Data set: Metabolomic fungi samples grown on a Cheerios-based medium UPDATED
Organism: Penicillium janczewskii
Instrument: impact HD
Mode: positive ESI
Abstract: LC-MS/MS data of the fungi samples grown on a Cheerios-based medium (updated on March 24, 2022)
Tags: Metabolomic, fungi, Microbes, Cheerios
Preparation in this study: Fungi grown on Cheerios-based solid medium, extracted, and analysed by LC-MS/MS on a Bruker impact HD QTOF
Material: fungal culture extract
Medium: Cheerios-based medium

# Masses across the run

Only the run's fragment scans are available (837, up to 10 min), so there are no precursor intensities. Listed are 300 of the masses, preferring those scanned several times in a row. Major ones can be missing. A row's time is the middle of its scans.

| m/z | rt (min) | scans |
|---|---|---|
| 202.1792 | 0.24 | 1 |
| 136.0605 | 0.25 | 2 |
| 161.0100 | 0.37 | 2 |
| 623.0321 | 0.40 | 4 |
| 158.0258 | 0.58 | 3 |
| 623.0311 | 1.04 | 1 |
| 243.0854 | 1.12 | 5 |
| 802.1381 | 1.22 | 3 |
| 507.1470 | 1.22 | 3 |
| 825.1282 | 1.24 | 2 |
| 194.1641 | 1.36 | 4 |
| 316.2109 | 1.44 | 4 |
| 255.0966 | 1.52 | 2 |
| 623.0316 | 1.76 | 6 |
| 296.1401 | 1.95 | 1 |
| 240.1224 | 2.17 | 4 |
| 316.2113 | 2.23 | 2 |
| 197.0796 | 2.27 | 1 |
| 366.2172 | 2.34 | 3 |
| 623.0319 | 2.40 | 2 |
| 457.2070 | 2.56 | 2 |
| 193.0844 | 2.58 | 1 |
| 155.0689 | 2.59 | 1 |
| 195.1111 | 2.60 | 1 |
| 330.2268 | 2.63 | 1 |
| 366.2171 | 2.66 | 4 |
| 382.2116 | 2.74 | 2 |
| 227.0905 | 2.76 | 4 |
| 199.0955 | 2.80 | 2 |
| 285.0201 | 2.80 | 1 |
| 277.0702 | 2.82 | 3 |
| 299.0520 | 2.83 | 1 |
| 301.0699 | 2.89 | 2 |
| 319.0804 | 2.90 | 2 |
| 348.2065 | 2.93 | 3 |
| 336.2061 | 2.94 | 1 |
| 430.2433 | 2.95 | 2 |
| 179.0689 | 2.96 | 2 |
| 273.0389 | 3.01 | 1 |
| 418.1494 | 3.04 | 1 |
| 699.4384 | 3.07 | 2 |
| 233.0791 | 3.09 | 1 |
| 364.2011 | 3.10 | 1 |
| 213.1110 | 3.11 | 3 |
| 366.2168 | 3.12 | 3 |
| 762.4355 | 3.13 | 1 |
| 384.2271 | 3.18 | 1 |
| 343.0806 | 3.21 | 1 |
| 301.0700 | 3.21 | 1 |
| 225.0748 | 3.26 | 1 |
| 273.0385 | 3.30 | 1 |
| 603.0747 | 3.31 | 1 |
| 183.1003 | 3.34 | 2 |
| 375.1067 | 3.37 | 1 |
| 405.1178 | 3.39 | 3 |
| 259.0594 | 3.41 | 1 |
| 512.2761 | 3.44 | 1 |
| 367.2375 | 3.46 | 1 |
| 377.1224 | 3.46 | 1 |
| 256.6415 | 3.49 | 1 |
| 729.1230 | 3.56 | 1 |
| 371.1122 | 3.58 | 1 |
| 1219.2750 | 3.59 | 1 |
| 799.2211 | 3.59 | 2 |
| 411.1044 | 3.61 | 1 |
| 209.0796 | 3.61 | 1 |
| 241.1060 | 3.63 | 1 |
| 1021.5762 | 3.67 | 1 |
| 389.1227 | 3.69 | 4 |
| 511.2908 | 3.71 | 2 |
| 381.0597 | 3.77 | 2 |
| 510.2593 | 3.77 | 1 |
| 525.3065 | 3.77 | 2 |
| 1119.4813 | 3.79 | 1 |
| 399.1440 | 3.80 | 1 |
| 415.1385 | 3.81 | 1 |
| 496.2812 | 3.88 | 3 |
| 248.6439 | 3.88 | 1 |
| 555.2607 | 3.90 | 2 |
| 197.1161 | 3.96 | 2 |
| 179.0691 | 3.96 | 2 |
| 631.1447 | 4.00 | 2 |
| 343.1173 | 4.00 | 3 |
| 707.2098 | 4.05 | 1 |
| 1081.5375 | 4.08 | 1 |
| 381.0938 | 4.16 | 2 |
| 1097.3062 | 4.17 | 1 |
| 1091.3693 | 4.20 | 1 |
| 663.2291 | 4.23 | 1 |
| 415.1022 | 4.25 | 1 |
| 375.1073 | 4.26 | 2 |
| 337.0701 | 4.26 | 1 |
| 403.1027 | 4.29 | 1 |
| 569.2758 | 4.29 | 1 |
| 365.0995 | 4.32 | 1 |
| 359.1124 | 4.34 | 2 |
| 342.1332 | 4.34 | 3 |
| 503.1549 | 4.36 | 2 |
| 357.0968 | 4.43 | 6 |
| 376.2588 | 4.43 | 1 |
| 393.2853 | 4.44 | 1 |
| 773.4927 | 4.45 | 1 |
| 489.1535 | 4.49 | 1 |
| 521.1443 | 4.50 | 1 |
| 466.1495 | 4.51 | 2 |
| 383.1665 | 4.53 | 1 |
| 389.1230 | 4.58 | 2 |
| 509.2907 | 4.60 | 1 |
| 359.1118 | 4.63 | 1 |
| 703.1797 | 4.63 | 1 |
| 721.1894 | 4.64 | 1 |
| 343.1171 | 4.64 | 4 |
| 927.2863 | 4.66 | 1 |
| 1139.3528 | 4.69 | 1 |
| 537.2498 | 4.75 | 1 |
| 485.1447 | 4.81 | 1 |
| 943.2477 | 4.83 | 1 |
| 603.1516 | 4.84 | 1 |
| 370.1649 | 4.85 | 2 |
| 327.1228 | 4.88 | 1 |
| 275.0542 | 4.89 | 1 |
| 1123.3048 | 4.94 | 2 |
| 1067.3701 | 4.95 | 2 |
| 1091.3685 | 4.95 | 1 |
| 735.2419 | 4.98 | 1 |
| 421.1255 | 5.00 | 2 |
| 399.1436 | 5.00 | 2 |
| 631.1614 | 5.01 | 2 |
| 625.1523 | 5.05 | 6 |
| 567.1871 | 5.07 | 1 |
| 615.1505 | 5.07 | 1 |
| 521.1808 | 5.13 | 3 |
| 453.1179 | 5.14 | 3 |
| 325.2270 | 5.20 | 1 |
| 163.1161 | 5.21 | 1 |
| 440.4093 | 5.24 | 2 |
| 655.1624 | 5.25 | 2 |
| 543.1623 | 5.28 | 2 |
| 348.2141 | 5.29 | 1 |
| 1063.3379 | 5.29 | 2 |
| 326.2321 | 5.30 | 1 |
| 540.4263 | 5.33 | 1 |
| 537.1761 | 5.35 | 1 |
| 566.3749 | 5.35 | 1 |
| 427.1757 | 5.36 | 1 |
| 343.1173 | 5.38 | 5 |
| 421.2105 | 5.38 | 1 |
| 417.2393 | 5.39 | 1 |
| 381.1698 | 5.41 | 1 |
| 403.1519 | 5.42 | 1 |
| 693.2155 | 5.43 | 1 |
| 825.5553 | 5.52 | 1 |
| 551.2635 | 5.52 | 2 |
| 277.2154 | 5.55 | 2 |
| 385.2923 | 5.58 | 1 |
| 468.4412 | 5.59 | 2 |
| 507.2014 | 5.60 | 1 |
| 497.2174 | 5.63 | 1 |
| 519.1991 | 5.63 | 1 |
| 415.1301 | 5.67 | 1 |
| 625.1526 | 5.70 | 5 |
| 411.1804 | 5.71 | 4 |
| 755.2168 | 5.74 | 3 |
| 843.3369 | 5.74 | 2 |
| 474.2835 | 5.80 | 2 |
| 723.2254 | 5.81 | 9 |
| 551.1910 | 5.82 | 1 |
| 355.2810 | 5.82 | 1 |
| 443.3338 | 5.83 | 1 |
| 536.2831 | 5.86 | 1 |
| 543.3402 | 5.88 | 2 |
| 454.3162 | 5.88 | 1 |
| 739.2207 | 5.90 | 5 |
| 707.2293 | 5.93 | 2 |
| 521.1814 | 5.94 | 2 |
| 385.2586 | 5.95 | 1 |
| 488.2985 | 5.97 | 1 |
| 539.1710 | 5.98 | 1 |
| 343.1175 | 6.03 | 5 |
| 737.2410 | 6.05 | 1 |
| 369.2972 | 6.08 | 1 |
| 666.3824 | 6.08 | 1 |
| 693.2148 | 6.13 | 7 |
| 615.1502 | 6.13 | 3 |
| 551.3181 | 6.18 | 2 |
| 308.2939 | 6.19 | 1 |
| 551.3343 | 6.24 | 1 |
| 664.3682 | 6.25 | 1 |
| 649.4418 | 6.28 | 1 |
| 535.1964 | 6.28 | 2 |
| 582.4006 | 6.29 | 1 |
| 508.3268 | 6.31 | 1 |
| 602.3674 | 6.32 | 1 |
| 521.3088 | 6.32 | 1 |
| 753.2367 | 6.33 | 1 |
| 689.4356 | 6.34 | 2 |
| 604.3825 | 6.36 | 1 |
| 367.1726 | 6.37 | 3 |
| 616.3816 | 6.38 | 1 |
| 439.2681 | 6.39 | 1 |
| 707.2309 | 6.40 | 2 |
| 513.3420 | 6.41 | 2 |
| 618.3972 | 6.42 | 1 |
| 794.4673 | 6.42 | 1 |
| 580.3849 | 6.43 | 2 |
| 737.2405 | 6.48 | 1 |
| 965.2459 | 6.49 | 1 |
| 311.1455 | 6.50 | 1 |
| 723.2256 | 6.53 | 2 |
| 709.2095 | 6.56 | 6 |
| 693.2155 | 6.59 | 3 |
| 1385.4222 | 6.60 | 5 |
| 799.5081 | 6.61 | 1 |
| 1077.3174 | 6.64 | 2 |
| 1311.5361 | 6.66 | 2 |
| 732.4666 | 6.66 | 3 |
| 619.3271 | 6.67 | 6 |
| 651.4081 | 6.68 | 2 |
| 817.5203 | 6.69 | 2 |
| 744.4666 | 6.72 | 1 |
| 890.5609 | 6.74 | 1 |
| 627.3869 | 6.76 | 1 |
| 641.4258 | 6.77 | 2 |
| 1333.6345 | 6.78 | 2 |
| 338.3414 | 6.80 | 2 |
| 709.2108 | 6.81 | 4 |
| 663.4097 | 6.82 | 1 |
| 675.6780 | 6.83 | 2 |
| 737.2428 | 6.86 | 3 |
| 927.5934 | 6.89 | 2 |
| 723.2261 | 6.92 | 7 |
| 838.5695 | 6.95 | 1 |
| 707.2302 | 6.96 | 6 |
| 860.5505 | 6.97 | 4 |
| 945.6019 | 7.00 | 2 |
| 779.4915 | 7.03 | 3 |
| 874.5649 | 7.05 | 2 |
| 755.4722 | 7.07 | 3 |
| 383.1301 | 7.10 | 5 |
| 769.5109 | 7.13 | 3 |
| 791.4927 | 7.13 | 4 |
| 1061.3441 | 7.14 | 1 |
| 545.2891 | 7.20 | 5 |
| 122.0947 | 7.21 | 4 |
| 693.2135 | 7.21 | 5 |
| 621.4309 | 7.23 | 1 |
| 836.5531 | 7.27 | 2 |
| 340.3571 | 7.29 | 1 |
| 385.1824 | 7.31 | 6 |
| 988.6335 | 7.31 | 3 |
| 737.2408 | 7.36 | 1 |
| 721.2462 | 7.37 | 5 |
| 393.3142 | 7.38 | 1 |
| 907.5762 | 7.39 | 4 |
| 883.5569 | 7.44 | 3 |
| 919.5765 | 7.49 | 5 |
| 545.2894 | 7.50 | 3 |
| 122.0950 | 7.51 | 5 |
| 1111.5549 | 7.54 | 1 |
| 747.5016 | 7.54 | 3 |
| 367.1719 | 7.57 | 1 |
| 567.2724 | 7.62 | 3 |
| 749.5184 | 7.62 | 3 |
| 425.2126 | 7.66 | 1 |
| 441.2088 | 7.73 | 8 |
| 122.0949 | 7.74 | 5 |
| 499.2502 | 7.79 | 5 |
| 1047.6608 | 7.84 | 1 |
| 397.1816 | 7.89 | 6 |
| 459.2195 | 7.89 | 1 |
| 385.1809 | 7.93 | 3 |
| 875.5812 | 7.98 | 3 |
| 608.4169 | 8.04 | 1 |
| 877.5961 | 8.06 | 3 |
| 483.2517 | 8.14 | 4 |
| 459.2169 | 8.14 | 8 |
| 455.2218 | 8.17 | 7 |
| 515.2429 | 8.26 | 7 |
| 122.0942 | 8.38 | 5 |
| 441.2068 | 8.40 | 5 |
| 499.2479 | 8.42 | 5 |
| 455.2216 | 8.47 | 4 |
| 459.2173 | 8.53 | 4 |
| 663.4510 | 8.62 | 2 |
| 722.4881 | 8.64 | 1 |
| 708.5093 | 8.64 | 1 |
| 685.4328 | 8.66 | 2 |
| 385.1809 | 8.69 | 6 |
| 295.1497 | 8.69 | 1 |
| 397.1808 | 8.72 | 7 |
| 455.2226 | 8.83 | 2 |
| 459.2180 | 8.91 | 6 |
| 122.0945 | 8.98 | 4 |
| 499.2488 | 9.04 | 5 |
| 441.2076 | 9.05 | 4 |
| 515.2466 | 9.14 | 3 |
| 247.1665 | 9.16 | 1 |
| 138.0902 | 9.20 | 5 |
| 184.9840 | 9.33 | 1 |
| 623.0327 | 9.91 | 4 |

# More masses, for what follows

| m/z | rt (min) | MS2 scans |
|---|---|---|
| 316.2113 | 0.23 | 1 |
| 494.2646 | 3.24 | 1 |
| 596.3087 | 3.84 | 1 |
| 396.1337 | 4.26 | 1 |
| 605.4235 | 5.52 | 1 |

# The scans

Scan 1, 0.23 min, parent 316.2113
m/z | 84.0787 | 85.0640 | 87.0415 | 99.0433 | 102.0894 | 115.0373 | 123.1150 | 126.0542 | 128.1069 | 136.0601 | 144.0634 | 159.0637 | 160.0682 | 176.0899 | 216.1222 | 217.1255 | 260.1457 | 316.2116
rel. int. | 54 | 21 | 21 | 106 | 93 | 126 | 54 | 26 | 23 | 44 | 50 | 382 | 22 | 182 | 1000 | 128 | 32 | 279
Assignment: [M+H]+ of C16H29NO5; a weak lead is COC(=O)CCC(=O)OCCN1C(C)(C)CC(O)CC1(C)C or something close to it. Estimated probability 0.52.
Peaks:
- m/z 99.0433 C5H7O2+
- m/z 136.0601 C4H10NO4+
- m/z 159.0637 C7H11O4+
- m/z 216.1222 C10H18NO4+
- m/z 316.2116 C16H30NO5+ (precursor)
Chance of each structure for C16H29NO5 [M+H]+:
- COC(=O)CCC(=O)OCCN1C(C)(C)CC(O)CC1(C)C: 0.38
- C=C(CC(=O)OC)OOCCN1C(C)(C)CC(O)CC1(C)C: 0.06
- COC(=O)CCC(=O)OCCN1C(C)(C)CCC(O)C1(C)C: 0.03
- none of these: 0.53

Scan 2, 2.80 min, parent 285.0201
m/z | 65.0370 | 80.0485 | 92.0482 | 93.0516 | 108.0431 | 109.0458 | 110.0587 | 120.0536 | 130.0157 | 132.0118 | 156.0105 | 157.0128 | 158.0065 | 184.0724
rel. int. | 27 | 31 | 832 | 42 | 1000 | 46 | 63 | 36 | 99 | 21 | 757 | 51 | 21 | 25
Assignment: Putatively Sulfachloropyridazine (C10H9ClN4O2S, [M+H]+): Nc1ccc(S(=O)(=O)Nc2ccc(Cl)nn2)cc1. Compound class: Benzene and substituted derivatives.
Peaks:
- m/z 80.0485 C5H6N+
- m/z 92.0482 C6H6N+ (*c1ccc(N)cc1)
- m/z 130.0157 C4H5ClN3+ (*Nc1ccc(Cl)nn1)
- m/z 156.0105 C6H6NO2S+ (*S(=O)(=O)c1ccc(N)cc1)

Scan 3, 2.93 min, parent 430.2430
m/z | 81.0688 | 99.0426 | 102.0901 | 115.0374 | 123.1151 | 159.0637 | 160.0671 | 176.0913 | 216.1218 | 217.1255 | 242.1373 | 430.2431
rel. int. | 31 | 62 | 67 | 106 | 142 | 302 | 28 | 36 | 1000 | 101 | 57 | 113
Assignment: [M+H]+ of C21H35NO8, probably COC(=O)CCC(=O)OCCN1C(C)(C)CC(OC(=O)CCC(=O)OC)CC1(C)C. Estimated probability 0.78. Class: Carboxylic acids and derivatives.
Peaks:
- m/z 99.0426 C5H7O2+
- m/z 102.0901 C5H12NO+
- m/z 159.0637 C7H11O4+ (*CCOC(=O)CCC(=O)OC)
- m/z 216.1218 C10H18NO4+
- m/z 242.1373 C12H20NO4+
- m/z 430.2431 C21H36NO8+ (precursor)
Chance of each structure for C21H35NO8 [M+H]+:
- COC(=O)CCC(=O)OCCN1C(C)(C)CC(OC(=O)CCC(=O)OC)CC1(C)C: 0.78
- none of these: 0.22

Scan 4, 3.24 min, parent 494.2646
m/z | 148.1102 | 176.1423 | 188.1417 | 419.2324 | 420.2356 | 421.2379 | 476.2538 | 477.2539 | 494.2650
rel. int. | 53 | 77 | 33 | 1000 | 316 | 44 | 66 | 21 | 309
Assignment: Tentatively Paraherquamide, CN1C(=O)C23CC4C1(CN2CCC3(C)O)CC1(C(O)=Nc2c1ccc1c2OC=CC(C)(C)O1)C4(C)C (C28H35N3O5, [M+H]+). Estimated probability 0.59. Class: Azaspirodecane derivatives.
Peaks:
- m/z 176.1423 C12H18N+
- m/z 419.2324 C26H31N2O3+
- m/z 476.2538 C28H34N3O4+
- m/z 494.2650 C28H36N3O5+ (precursor)
Chance of each structure for C28H35N3O5 [M+H]+:
- Paraherquamide, CN1C(=O)C23CC4C1(CN2CCC3(C)O)CC1(C(O)=Nc2c1ccc1c2OC=CC(C)(C)O1)C4(C)C: 0.59
- CN1C(=O)C23CCCCN2C(O)C12CC1(C(=O)Nc4c1ccc1c4OC=CC(C)(C)O1)C(C)(C)C2C3: 0.07
- Mangrovamide B, CC1CC23CC4C(CC5(C(=O)Nc6c5ccc5c6C(=O)CC(C)(C)O5)C4(C)C)(C[N+]2([O-])C1)N(C)C3=O: 0.05
- Mangrovamide E, CC1CN2C(O)C34CC5(C(=O)Nc6c5ccc5c6C(=O)CC(C)(C)O5)C(C)(C)C3CC2(C1)C(=O)N4C: 0.04
- none of these: 0.25

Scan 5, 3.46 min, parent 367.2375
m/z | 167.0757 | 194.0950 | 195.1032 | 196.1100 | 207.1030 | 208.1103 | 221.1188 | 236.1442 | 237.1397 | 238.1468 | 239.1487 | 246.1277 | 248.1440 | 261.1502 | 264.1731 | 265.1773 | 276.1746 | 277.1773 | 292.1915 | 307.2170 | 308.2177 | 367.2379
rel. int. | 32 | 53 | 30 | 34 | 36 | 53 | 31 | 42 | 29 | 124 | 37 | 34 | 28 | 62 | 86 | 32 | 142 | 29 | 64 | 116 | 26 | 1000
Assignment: Level 2: Fumigaclavine C | C23H30N2O2 | [M+H]+ | C=CC(C)(C)c1[nH]c2cccc3c2c1CC1C3C(OC(C)=O)C(C)CN1C No standard was run, so an isomer is possible. Belongs to Alkaloids and derivatives > Ergoline and derivatives.
Peaks:
- m/z 194.0950 C14H12N+
- m/z 195.1032 C14H13N+•
- m/z 207.1030 C15H13N+•
- m/z 208.1103 C15H14N+
- m/z 221.1188 C16H15N+•
- m/z 236.1442 C17H18N+
- m/z 237.1397 C16H17N2+
- m/z 238.1468 C16H18N2+•
- m/z 248.1440 C18H18N+
- m/z 261.1502 C19H19N+•
- m/z 264.1731 C19H22N+
- m/z 276.1746 C20H22N+
- m/z 292.1915 C20H24N2+•
- m/z 307.2170 C21H27N2+ (*C1C(C)CN(C)C2Cc3c(C(C)(C)C=C)[nH]c4cccc(c34)C12)
- m/z 367.2379 C23H31N2O2+ (precursor)

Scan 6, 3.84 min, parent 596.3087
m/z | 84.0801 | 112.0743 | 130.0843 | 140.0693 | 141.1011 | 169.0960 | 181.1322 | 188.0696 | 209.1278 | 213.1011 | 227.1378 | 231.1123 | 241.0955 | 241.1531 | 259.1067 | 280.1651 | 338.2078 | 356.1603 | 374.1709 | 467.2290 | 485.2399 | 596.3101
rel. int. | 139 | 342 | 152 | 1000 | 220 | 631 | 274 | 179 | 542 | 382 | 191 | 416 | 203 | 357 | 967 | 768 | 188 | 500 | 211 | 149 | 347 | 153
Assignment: [M+H]+ of C31H41N5O7; a weak lead is CC1NC(=O)C(NC(=O)c2ccccc2)C(C)OC(=O)C2CCCCN2C(=O)C2CCCCN2C(=O)C2CCCN2C1=O or something close to it. Another ion of the same compound would help confirm this. Estimated probability 0.50.
Peaks:
- m/z 84.0801 C5H10N+
- m/z 141.1011 C7H13N2O+
- m/z 169.0960 C8H13N2O2+
- m/z 181.1322 C10H17N2O+
- m/z 188.0696 C11H10NO2+
- m/z 209.1278 C11H17N2O2+
- m/z 213.1011 C13H13N2O+
- m/z 227.1378 C11H19N2O3+
- m/z 231.1123 C13H15N2O2+
- m/z 241.0955 C14H13N2O2+
- m/z 241.1531 C12H21N2O3+
- m/z 259.1067 C14H15N2O3+
- m/z 280.1651 C14H22N3O3+
- m/z 338.2078 C17H28N3O4+
- m/z 356.1603 C19H22N3O4+
- m/z 374.1709 C19H24N3O5+
- m/z 596.3101 C31H42N5O7+ (precursor)

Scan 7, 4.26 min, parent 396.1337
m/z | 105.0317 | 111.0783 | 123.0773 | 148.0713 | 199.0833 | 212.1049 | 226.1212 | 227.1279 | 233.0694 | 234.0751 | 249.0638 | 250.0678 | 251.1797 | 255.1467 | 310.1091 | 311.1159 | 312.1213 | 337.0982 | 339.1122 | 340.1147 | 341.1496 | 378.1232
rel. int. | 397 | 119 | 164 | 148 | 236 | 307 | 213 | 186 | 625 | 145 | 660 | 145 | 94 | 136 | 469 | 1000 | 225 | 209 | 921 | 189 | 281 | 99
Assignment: Level 3: C24H17N3O3 | [M+H]+ | 6'-methyl-3-phenylspiro[oxirane-2,7'-quinazolino[3,2-a][1,4]benzodiazepine]-5',13'-dione or isomer | CN1C(=O)c2ccccc2-n2c(nc3ccccc3c2=O)C12OC2c1ccccc1. (Pyrimidodiazepines).
Peaks:
- m/z 105.0317 C5H3N3+•
- m/z 233.0694 C15H9N2O+
- m/z 249.0638 C15H9N2O2+
- m/z 310.1091 C21H14N2O+•
- m/z 311.1159 C21H15N2O+
- m/z 337.0982 C22H13N2O2+
- m/z 339.1122 C22H15N2O2+
- m/z 378.1232 C24H16N3O2+

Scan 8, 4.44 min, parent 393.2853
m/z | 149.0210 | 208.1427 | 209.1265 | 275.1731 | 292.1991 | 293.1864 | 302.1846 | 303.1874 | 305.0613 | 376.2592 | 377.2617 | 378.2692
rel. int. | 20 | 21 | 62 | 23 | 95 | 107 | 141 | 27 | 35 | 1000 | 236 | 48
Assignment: Tentatively CC(C)(C)C(=O)Nc1cc(NC(=O)C(C)(C)C)cc(NC(=O)C(C)(C)C)c1 (C21H33N3O3, [M+NH4]+). Estimated probability 0.67. Class: Benzene and substituted derivatives.
Peaks:
- m/z 209.1265 C11H17N2O2+
- m/z 292.1991 C16H26N3O2+
- m/z 293.1864 C16H25N2O3+
- m/z 302.1846 C19H26O3+•
- m/z 376.2592 C21H34N3O3+
Chance of each structure for C21H33N3O3 [M+NH4]+:
- CC(C)(C)C(=O)Nc1cc(NC(=O)C(C)(C)C)cc(NC(=O)C(C)(C)C)c1: 0.67
- N-[3,5-bis(2-methylbutanoylamino)phenyl]-2-methylbutanamide, CCC(C)C(=O)Nc1cc(NC(=O)C(C)CC)cc(NC(=O)C(C)CC)c1: 0.05
- none of these: 0.28

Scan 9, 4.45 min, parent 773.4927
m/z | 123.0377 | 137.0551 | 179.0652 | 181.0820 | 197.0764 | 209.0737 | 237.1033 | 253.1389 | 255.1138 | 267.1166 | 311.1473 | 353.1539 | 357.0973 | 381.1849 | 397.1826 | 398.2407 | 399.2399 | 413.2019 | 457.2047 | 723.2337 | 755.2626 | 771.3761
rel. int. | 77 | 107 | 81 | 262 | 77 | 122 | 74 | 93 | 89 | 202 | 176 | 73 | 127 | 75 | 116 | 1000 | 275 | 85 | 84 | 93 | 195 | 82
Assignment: Comes out with scan 8, and together they fit one molecule, C21H33N3O3, as [M+NH4]+ there and [2M+Na]+ here. Tentatively CC(C)(C)C(=O)Nc1cc(NC(=O)C(C)(C)C)cc(NC(=O)C(C)(C)C)c1 (C21H33N3O3, [2M+Na]+). Estimated probability 0.60. Class: Benzene and substituted derivatives. Another ion of the same compound would help confirm this.
Peaks:
- m/z 237.1033 C15H13N2O+

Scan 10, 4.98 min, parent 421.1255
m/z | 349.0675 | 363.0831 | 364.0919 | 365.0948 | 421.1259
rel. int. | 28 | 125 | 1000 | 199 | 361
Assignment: Tentatively COc1cc(C=C2Oc3c(ccc(OCC(C)=O)c3C)C2=O)cc(OC)c1OC (C22H22O7, [M+Na]+). Estimated probability 0.57. Class: Aurone flavonoids.
Chance of each structure for C22H22O7 [M+Na]+:
- COc1cc(C=C2Oc3c(ccc(OCC(C)=O)c3C)C2=O)cc(OC)c1OC: 0.57
- none of these: 0.43

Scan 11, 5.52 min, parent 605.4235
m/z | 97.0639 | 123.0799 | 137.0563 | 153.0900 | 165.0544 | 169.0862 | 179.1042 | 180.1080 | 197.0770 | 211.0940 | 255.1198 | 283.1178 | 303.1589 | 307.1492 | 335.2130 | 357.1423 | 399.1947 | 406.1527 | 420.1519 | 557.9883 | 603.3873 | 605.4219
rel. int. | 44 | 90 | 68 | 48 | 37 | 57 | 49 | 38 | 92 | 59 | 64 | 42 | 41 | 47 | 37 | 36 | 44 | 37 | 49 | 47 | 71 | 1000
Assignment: [M+Na]+ of C30H62O10; a weak lead is Polidocanol, CCCCCCCCCCCCOCCOCCOCCOCCOCCOCCOCCOCCOCCO or something close to it. Another ion of the same compound would help confirm this. Estimated probability 0.56.
Peaks:
- m/z 97.0639 C6H9O+
- m/z 123.0799 C8H11O+
- m/z 153.0900 C9H13O2+
- m/z 165.0544 C9H9O3+
- m/z 169.0862 C9H13O3+
- m/z 605.4219 C30H62NaO10+ (precursor)

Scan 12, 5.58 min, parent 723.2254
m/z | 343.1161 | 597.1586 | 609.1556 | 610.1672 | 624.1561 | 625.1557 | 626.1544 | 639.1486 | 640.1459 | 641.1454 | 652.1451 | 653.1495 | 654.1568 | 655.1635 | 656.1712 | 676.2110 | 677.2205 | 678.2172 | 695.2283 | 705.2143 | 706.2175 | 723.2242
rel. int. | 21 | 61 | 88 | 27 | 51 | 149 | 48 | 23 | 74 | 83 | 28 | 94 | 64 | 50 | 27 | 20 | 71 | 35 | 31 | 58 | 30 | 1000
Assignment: Best formula C35H42BrF3N2O6 as [M+H]+; not identified further.
Peaks:
- m/z 625.1557 C34H33BrF3O3+
- m/z 626.1544 C33H32BrF3NO3+
- m/z 639.1486 C33H31BrF3N2O3+
- m/z 640.1459 C30H34BrF3NO6+
- m/z 652.1451 C31H34BrF3NO6+
- m/z 653.1495 C30H33BrF3N2O6+
- m/z 677.2205 C34H41BrF3N2O4+
- m/z 678.2172 C34H43BrF2NO6+
- m/z 695.2283 C34H43BrF3N2O5+
- m/z 705.2143 C35H41BrF3N2O5+
- m/z 706.2175 C35H42BrF3N2O5+•
- m/z 723.2242 C35H43BrF3N2O6+ (precursor)

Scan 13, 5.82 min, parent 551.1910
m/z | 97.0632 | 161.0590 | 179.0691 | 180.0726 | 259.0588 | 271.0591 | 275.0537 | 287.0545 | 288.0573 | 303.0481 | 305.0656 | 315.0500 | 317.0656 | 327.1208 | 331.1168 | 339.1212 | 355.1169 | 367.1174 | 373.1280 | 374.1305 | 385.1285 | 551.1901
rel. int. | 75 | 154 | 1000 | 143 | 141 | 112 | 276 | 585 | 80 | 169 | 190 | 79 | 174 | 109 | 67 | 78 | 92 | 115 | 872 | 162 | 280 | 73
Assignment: [M+H]+ of C30H30O10; a weak lead is Erabulenol B, COc1c(O)c2c3c(c1O)C(=O)C1(O)C(=C3C(C)=C(Cc3c(O)c(C)cc(C(C)=O)c3O)C2=O)OC(C)C1(C)C or something close to it. Estimated probability 0.50.
Peaks:
- m/z 161.0590 C10H9O2+
- m/z 179.0691 C10H11O3+
- m/z 259.0588 C14H11O5+
- m/z 271.0591 C15H11O5+
- m/z 275.0537 C14H11O6+
- m/z 287.0545 C15H11O6+
- m/z 303.0481 C15H11O7+
- m/z 305.0656 C15H13O7+
- m/z 315.0500 C16H11O7+
- m/z 317.0656 C16H13O7+
- m/z 327.1208 C19H19O5+
- m/z 331.1168 C18H19O6+
- m/z 339.1212 C20H19O5+
- m/z 355.1169 C20H19O6+
- m/z 367.1174 C21H19O6+
- m/z 373.1280 C20H21O7+
- m/z 385.1285 C21H21O7+
- m/z 551.1901 C30H31O10+ (precursor)
Chance of each structure for C30H30O10 [M+H]+:
- Erabulenol B, COc1c(O)c2c3c(c1O)C(=O)C1(O)C(=C3C(C)=C(Cc3c(O)c(C)cc(C(C)=O)c3O)C2=O)OC(C)C1(C)C: 0.39
- none of these: 0.61

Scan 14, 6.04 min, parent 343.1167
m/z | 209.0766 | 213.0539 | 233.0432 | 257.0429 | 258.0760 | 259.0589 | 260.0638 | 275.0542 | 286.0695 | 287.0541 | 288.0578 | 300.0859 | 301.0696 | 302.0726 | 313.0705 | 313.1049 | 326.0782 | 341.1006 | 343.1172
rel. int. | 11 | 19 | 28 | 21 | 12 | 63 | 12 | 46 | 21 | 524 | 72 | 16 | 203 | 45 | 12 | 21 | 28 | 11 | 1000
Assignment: Likely formula C19H18O6 ([M+H]+, ion C19H19O6+). Estimated probability 0.97.
Peaks:
- m/z 233.0432 C12H9O5+
- m/z 259.0589 C14H11O5+
- m/z 275.0542 C14H11O6+
- m/z 287.0541 C15H11O6+
- m/z 301.0696 C16H13O6+
- m/z 313.1049 C18H17O5+
- m/z 343.1172 C19H19O6+ (precursor)
Chance of each structure for C19H18O6 [M+H]+:
- C=CC(C)(C)c1c(O)c2c3c(c(O)cc(C)c3c1O)C(O)=C(O)C2=O: 0.19
- 1,4,6-Trihydroxy-5-methoxy-7-prenylxanthone, COc1c(O)c(CC=C(C)C)cc2c(=O)c3c(O)ccc(O)c3oc12: 0.07
- Umbilicaxanthone A, COc1cc(CC=C(C)C)c(O)c2c(=O)c3cc(O)cc(O)c3oc12: 0.07
- none of these: 0.67

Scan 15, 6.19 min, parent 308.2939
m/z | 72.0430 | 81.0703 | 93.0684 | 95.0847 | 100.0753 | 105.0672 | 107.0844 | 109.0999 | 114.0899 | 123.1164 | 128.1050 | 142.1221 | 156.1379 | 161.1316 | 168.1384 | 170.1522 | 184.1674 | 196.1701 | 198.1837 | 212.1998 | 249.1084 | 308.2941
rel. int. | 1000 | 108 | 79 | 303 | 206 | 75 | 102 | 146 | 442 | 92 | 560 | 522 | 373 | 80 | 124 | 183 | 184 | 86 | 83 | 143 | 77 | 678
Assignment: Tentatively the lipid FA 18:2 amide of dimethylamine (C20H37NO, [M+H]+). Estimated probability 0.58.
Peaks:
- m/z 72.0430 C3H6NO+
- m/z 81.0703 C6H9+
- m/z 95.0847 C7H11+
- m/z 100.0753 C5H10NO+
- m/z 107.0844 C8H11+
- m/z 109.0999 C8H13+
- m/z 114.0899 C6H12NO+
- m/z 123.1164 C9H15+
- m/z 142.1221 C8H16NO+
- m/z 156.1379 C9H18NO+
- m/z 161.1316 C12H17+
- m/z 168.1384 C10H18NO+
- m/z 170.1522 C10H20NO+
- m/z 196.1701 C12H22NO+
- m/z 198.1837 C12H24NO+
- m/z 212.1998 C13H26NO+
- m/z 308.2941 C20H38NO+ (precursor)

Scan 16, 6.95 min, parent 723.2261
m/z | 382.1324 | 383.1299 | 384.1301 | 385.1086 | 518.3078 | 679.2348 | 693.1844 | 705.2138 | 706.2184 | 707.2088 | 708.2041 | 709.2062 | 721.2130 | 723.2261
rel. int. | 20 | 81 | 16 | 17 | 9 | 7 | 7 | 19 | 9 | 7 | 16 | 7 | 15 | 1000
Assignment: Ion C35H43BrF3N2O6+; neutral C35H42BrF3N2O6, RDBE 14; structure open.
Peaks:
- m/z 679.2348 C34H43BrF3N2O4+
- m/z 705.2138 C35H41BrF3N2O5+
- m/z 708.2041 C34H40BrF3N2O6+•
- m/z 723.2261 C35H43BrF3N2O6+ (precursor)

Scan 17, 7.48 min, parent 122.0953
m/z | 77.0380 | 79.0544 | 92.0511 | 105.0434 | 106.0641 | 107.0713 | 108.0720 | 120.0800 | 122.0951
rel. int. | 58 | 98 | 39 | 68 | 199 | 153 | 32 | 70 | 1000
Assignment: Likely formula C8H11N ([M+H]+, ion C8H12N+).

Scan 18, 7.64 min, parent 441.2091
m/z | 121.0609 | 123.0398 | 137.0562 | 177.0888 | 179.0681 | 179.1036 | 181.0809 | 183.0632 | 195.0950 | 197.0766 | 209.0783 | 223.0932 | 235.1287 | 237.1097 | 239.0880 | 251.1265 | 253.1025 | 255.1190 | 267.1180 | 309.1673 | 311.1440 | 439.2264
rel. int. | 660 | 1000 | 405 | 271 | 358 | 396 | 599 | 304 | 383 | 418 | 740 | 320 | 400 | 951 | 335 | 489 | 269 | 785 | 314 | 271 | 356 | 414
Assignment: Likely formula C20H34O9 ([M+Na]+, ion C20H34NaO9+). This scan alone may not settle the call. Estimated probability 0.81.
Peaks:
- m/z 121.0609 C6H10NaO+
- m/z 137.0562 C6H10NaO2+
- m/z 177.0888 C9H14NaO2+
- m/z 179.0681 C8H12NaO3+
- m/z 179.1036 C9H16NaO2+
- m/z 183.0632 C7H12NaO4+
- m/z 197.0766 C8H14NaO4+
- m/z 209.0783 C9H14NaO4+
- m/z 223.0932 C10H16NaO4+
- m/z 235.1287 C12H20NaO3+
- m/z 237.1097 C11H18NaO4+
- m/z 239.0880 C10H16NaO5+
- m/z 253.1025 C11H18NaO5+
- m/z 255.1190 C11H20NaO5+
- m/z 267.1180 C12H20NaO5+
- m/z 309.1673 C15H26NaO5+
- m/z 311.1440 C14H24NaO6+

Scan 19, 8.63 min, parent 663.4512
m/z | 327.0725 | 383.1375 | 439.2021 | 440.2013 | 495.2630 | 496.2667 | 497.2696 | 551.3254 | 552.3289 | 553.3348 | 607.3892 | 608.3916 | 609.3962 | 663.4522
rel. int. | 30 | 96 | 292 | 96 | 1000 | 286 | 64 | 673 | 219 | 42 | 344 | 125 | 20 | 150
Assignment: C42H63O4P, seen as [M+H]+. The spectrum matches Tris(2,4-di-tert-butylphenyl)phosphate, CC(C)(C)c1ccc(OP(=O)(Oc2ccc(C(C)(C)C)cc2C(C)(C)C)Oc2ccc(C(C)(C)C)cc2C(C)(C)C)c(C(C)(C)C)c1 (MSI level 2). Compound class: Organic acids and derivatives > Organic phosphoric acids and derivatives.
Peaks:
- m/z 383.1375 C22H24O4P+
- m/z 439.2021 C26H32O4P+
- m/z 495.2630 C30H40O4P+
- m/z 551.3254 C34H48O4P+
- m/z 607.3892 C38H56O4P+
- m/z 663.4522 C42H64O4P+ (precursor)

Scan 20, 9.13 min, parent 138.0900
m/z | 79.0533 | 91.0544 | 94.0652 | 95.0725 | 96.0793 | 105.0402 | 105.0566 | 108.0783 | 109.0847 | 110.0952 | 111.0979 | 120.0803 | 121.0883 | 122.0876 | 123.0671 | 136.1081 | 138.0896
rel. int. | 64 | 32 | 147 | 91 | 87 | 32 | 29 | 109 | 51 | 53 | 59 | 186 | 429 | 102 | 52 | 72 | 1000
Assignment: Likely formula C8H11NO ([M+H]+, ion C8H12NO+). Estimated probability 0.90.
Peaks:
- m/z 79.0533 C6H7+
- m/z 91.0544 C7H7+
- m/z 94.0652 C6H8N+
- m/z 96.0793 C6H10N+
- m/z 110.0952 C7H12N+
- m/z 120.0803 C8H10N+
- m/z 121.0883 C8H11N+•
- m/z 123.0671 C7H9NO+•
- m/z 138.0896 C8H12NO+ (precursor)

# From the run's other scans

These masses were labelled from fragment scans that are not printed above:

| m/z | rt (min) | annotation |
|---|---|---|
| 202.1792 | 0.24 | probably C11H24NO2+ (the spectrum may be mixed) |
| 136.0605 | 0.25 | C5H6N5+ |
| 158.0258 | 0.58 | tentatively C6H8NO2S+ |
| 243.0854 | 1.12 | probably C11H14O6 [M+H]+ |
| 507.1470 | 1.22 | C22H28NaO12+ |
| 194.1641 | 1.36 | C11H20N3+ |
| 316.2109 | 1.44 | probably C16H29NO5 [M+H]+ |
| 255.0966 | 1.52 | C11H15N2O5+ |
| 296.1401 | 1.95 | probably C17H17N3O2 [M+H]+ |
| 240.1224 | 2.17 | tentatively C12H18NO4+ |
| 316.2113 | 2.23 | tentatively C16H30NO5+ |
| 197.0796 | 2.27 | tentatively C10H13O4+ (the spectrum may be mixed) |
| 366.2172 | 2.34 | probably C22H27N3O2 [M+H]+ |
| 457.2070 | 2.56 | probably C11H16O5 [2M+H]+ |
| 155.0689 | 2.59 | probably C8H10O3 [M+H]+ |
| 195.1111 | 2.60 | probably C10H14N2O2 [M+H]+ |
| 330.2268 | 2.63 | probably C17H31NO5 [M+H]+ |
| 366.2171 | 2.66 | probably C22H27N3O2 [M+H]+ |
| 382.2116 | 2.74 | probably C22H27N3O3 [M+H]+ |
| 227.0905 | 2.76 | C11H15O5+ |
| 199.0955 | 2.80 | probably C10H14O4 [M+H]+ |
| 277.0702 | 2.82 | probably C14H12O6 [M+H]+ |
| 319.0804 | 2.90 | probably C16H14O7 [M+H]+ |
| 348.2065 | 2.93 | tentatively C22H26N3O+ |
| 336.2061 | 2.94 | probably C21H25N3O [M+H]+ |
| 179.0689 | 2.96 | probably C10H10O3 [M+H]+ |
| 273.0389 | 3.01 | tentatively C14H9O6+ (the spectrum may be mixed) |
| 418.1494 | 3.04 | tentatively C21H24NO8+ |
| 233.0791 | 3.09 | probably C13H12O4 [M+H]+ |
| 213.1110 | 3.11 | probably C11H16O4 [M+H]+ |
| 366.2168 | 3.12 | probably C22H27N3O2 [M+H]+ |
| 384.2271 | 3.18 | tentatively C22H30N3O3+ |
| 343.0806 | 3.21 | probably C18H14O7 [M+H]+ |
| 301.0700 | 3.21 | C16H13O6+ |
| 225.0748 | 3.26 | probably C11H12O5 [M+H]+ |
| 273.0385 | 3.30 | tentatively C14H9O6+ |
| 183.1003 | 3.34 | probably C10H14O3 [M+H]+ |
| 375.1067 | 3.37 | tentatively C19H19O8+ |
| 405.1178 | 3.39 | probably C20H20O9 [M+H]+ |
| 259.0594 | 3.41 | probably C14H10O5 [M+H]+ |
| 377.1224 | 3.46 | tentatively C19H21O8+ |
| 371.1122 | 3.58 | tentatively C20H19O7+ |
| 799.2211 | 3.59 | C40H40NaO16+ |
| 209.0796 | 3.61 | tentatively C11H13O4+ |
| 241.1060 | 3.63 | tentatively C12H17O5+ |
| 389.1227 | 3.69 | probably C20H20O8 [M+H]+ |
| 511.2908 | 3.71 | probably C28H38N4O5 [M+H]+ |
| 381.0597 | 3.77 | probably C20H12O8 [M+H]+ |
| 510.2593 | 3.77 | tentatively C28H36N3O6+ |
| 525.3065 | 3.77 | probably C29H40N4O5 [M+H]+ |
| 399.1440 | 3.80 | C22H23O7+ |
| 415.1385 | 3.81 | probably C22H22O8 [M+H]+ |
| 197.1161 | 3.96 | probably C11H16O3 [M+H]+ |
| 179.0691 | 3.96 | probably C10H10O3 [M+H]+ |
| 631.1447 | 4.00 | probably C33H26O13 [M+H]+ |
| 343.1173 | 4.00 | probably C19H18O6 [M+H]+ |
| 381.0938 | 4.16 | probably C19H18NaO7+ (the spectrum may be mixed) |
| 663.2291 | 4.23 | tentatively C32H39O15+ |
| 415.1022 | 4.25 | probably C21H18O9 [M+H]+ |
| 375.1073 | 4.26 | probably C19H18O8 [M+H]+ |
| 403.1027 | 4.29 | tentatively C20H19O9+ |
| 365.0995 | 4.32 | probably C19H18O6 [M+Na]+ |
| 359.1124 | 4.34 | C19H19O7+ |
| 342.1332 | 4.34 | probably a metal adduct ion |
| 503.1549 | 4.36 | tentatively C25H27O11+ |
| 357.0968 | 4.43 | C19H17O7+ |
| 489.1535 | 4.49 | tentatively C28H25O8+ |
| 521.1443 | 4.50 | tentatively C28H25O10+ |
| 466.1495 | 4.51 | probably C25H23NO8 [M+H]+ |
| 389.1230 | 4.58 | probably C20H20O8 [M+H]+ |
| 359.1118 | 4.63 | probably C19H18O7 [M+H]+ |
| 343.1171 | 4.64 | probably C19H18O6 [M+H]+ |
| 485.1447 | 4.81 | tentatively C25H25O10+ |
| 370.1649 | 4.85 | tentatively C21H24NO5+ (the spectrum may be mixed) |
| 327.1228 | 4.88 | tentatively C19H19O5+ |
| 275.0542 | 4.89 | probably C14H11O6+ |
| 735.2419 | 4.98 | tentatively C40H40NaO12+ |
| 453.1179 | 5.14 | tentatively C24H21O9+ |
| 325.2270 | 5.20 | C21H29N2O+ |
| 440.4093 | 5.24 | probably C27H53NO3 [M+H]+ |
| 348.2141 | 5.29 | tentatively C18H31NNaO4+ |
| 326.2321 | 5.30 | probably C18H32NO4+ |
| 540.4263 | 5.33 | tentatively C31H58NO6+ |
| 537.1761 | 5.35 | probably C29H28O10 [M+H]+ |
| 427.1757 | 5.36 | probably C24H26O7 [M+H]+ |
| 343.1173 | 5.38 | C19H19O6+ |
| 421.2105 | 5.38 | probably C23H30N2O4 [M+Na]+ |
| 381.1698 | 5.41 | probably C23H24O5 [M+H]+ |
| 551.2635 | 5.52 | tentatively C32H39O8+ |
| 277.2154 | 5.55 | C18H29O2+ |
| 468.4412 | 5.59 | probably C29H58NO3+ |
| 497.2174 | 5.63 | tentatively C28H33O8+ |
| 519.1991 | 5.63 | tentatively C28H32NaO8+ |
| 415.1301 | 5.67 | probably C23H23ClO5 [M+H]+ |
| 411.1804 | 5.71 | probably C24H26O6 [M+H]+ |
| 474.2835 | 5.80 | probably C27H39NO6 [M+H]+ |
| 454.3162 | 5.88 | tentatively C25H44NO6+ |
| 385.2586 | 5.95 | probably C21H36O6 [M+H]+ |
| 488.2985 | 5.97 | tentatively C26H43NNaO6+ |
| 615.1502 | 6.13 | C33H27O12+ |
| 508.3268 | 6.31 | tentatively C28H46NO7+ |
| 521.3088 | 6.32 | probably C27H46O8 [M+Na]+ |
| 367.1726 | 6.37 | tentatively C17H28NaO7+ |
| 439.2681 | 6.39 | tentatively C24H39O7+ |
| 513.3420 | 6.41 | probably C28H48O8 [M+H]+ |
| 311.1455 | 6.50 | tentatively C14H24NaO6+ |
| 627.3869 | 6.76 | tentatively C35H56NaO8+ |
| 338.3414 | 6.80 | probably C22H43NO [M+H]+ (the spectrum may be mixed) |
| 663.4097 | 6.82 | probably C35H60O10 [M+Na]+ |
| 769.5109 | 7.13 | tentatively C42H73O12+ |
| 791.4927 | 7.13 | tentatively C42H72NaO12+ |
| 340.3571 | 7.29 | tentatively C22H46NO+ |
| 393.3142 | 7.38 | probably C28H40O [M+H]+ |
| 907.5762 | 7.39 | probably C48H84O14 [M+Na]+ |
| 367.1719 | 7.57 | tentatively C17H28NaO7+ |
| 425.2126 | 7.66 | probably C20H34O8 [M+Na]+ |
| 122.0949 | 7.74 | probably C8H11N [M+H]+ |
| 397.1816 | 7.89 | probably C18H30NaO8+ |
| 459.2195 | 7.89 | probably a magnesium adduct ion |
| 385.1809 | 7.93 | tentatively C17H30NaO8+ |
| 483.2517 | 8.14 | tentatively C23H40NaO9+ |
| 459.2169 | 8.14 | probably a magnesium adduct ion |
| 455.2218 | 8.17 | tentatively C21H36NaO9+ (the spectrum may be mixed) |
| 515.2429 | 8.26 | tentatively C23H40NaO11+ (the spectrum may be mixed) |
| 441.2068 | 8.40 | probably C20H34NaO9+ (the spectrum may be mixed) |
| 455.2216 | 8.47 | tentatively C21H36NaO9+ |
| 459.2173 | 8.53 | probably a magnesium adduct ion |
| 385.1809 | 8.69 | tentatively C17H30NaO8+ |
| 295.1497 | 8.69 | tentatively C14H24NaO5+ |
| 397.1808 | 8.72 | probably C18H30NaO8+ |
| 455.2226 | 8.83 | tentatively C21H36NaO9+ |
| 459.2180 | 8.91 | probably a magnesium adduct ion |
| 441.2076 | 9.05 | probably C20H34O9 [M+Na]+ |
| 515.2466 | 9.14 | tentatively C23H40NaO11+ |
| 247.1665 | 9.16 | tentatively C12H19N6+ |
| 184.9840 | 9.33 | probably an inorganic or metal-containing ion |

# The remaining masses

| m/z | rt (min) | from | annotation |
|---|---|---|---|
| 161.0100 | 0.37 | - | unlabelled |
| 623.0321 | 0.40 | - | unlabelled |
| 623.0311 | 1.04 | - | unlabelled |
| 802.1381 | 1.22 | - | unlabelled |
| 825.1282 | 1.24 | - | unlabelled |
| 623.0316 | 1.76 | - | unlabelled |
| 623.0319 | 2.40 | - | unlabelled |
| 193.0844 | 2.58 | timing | probably [M+H-2H2O]+ of the molecule that gives 457.2070 (C11H16O5) |
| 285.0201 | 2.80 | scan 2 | putatively Sulfachloropyridazine, C10H9ClN4O2S [M+H]+, often an added standard |
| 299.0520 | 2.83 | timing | probably [M+Na]+ of the molecule that gives 277.0702 (C14H12O6) |
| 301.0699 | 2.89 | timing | probably [M+H-H2O]+ of the molecule that gives 319.0804 (C16H14O7) |
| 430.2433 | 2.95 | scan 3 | likely COC(=O)CCC(=O)OCCN1C(C)(C)CC(OC(=O)CCC(=O)OC)CC1(C)C, C21H35NO8 [M+H]+, usually a lab contaminant |
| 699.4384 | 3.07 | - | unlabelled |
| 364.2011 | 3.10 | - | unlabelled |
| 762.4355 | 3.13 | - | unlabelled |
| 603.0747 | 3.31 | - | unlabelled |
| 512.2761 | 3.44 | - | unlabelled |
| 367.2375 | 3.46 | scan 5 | putatively Fumigaclavine C, C23H30N2O2 [M+H]+ |
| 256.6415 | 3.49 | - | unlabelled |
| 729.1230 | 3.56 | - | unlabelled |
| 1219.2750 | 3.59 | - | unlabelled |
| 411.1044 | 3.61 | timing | probably [M+Na]+ of the molecule that gives 389.1227 (C20H20O8) |
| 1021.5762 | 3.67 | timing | probably [2M+H]+ of the molecule that gives 511.2908 (C28H38N4O5) |
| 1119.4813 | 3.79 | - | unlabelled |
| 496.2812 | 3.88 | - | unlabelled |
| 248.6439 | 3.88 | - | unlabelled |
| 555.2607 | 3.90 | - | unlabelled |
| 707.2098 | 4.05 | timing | probably [2M+Na]+ of the molecule that gives 343.1173 (C19H18O6) |
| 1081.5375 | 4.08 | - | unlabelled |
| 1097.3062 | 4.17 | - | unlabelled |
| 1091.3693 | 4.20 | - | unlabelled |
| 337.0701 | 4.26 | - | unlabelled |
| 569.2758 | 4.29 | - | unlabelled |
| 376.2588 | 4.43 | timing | probably [M+H]+ of the molecule that gives 393.2853 (C21H33N3O3), usually a lab contaminant |
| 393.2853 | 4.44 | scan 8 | tentatively CC(C)(C)C(=O)Nc1cc(NC(=O)C(C)(C)C)cc(NC(=O)C(C)(C)C)c1, C21H33N3O3 [M+NH4]+, usually a lab contaminant |
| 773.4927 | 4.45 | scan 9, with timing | probably [2M+Na]+ of the molecule that gives 393.2853 (C21H33N3O3), usually a lab contaminant |
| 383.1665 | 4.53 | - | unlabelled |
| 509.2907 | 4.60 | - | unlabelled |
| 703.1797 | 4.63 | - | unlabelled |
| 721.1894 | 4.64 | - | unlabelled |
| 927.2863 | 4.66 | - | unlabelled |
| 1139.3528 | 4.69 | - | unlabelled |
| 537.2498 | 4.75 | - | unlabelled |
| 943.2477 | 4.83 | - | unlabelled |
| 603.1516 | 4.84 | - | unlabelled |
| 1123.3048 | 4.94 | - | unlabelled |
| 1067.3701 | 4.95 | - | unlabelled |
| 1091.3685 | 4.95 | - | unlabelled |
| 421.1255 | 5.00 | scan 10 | tentatively COc1cc(C=C2Oc3c(ccc(OCC(C)=O)c3C)C2=O)cc(OC)c1OC, C22H22O7 [M+Na]+ |
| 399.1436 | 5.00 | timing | probably [M+H]+ of the molecule that gives 421.1255 (C22H22O7) |
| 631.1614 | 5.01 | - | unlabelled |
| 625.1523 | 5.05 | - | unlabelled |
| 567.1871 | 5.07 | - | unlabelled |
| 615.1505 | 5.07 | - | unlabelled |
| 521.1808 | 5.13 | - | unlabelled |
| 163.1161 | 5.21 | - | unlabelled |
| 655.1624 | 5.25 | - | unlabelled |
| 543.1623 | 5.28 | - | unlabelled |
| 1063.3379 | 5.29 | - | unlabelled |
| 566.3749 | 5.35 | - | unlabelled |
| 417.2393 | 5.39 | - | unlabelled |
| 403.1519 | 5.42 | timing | probably [M+Na]+ of the molecule that gives 381.1698 (C23H24O5) |
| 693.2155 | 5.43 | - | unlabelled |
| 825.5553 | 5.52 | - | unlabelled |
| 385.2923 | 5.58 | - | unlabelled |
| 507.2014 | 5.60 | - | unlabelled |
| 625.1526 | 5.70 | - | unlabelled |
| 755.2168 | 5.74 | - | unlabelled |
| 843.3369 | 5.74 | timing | probably [2M+Na]+ of the molecule that gives 411.1804 (C24H26O6) |
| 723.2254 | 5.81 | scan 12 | probably C35H42BrF3N2O6 [M+H]+ |
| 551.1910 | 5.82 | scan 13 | tentatively Erabulenol B or an isomer, C30H30O10 [M+H]+ |
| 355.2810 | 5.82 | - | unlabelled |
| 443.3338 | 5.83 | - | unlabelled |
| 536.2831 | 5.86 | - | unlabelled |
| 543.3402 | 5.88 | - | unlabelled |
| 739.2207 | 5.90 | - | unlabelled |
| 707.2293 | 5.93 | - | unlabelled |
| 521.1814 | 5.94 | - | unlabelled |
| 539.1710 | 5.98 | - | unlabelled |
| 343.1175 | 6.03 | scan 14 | probably C19H18O6 [M+H]+ |
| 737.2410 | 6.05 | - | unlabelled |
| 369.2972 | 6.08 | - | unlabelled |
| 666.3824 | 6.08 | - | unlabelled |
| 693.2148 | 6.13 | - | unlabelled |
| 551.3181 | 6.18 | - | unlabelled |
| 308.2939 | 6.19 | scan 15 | tentatively FA 18:2 amide of dimethylamine, C20H37NO [M+H]+ |
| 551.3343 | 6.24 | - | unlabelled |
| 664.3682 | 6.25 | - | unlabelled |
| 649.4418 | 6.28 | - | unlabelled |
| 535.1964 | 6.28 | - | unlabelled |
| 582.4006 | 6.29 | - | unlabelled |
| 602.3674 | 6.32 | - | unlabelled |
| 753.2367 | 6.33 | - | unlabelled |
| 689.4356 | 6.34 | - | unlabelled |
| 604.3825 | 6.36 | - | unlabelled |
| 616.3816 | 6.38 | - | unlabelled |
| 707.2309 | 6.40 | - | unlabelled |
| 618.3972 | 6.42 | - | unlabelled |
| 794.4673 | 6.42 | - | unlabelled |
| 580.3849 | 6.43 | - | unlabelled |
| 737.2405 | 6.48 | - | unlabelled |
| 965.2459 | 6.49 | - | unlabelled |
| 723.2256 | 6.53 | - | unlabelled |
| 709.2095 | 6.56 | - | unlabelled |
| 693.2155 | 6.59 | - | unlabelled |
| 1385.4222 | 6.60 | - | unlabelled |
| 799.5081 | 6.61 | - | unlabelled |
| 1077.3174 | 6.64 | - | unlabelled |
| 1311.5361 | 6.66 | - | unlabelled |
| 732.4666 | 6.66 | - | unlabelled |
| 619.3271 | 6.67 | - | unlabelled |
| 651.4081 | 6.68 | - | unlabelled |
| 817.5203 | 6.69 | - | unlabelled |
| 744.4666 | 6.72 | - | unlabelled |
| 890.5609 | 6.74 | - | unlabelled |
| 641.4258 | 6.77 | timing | probably [M+H]+ of the molecule that gives 663.4097 (C35H60O10) |
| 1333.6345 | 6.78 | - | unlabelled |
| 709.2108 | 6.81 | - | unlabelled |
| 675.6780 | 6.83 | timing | probably [2M+H]+ of the molecule that gives 338.3414 (C22H43NO) |
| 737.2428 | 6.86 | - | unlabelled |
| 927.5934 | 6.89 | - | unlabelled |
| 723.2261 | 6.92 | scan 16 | C35H43BrF3N2O6+ |
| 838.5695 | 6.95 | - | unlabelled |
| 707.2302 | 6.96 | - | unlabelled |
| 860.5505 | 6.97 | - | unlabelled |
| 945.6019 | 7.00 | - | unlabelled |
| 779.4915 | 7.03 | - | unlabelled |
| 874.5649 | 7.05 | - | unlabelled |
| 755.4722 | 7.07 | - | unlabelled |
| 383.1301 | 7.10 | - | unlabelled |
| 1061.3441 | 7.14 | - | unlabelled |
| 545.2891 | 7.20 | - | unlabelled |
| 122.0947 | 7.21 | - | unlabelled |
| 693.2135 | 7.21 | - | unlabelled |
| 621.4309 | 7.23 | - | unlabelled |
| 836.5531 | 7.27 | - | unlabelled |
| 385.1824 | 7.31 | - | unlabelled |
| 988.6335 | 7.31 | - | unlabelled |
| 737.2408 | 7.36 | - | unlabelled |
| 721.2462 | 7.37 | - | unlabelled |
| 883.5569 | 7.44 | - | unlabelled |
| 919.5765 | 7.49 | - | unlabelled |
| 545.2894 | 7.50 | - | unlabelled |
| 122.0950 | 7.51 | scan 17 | probably C8H11N [M+H]+ |
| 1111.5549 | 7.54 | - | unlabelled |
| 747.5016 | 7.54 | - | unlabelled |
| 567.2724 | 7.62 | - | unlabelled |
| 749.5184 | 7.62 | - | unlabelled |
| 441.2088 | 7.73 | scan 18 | probably C20H34O9 [M+Na]+ |
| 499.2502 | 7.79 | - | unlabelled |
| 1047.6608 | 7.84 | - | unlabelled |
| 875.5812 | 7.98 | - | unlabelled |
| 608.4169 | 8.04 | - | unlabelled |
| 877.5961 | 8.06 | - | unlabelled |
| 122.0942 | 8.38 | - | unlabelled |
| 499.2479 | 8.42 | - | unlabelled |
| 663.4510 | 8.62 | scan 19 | putatively Tris(2,4-di-tert-butylphenyl)phosphate, C42H63O4P [M+H]+, usually a lab contaminant |
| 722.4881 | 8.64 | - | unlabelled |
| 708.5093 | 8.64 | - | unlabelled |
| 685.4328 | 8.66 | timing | probably [M+Na]+ of the molecule that gives 663.4510 (putatively Tris(2,4-di-tert-butylphenyl)phosphate), usually a lab contaminant |
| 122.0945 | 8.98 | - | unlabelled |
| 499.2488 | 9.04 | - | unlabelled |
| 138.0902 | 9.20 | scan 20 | probably C8H11NO [M+H]+ |
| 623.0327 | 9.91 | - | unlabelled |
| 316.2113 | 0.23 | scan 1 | tentatively COC(=O)CCC(=O)OCCN1C(C)(C)CC(O)CC1(C)C or an isomer, C16H29NO5 [M+H]+, usually a lab contaminant |
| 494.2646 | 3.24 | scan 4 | tentatively Paraherquamide, C28H35N3O5 [M+H]+ |
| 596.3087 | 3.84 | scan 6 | tentatively CC1NC(=O)C(NC(=O)c2ccccc2)C(C)OC(=O)C2CCCCN2C(=O)C2CCCCN2C(=O)C2CCCN2C1=O or an isomer, C31H41N5O7 [M+H]+ |
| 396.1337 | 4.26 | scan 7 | tentatively 6'-methyl-3-phenylspiro[oxirane-2,7'-quinazolino[3,2-a][1,4]benzodiazepine]-5',13'-dione or an isomer, C24H17N3O3 [M+H]+ |
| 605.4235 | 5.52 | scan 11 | tentatively Polidocanol or an isomer, C30H62O10 [M+Na]+, usually a lab contaminant |

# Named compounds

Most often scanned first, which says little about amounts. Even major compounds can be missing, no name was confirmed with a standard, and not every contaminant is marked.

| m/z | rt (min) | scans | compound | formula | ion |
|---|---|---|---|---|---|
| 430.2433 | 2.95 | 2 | likely COC(=O)CCC(=O)OCCN1C(C)(C)CC(OC(=O)CCC(=O)OC)CC1(C)C, usually a lab contaminant | C21H35NO8 | [M+H]+ |
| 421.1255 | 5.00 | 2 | tentatively COc1cc(C=C2Oc3c(ccc(OCC(C)=O)c3C)C2=O)cc(OC)c1OC | C22H22O7 | [M+Na]+ |
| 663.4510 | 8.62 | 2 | putatively Tris(2,4-di-tert-butylphenyl)phosphate, usually a lab contaminant | C42H63O4P | [M+H]+ |
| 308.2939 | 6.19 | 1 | tentatively FA 18:2 amide of dimethylamine | C20H37NO | [M+H]+ |
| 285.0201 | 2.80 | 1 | putatively Sulfachloropyridazine, often an added standard | C10H9ClN4O2S | [M+H]+ |
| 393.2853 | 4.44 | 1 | tentatively CC(C)(C)C(=O)Nc1cc(NC(=O)C(C)(C)C)cc(NC(=O)C(C)(C)C)c1, usually a lab contaminant | C21H33N3O3 | [M+NH4]+ |
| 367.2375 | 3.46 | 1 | putatively Fumigaclavine C | C23H30N2O2 | [M+H]+ |
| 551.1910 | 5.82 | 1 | tentatively Erabulenol B or an isomer | C30H30O10 | [M+H]+ |
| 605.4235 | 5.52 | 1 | tentatively Polidocanol or an isomer, usually a lab contaminant | C30H62O10 | [M+Na]+ |
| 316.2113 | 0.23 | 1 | tentatively COC(=O)CCC(=O)OCCN1C(C)(C)CC(O)CC1(C)C or an isomer, usually a lab contaminant | C16H29NO5 | [M+H]+ |
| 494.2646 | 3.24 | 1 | tentatively Paraherquamide | C28H35N3O5 | [M+H]+ |
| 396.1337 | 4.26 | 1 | tentatively 6'-methyl-3-phenylspiro[oxirane-2,7'-quinazolino[3,2-a][1,4]benzodiazepine]-5',13'-dione or an isomer | C24H17N3O3 | [M+H]+ |
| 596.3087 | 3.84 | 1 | tentatively CC1NC(=O)C(NC(=O)c2ccccc2)C(C)OC(=O)C2CCCCN2C(=O)C2CCCCN2C(=O)C2CCCN2C1=O or an isomer | C31H41N5O7 | [M+H]+ |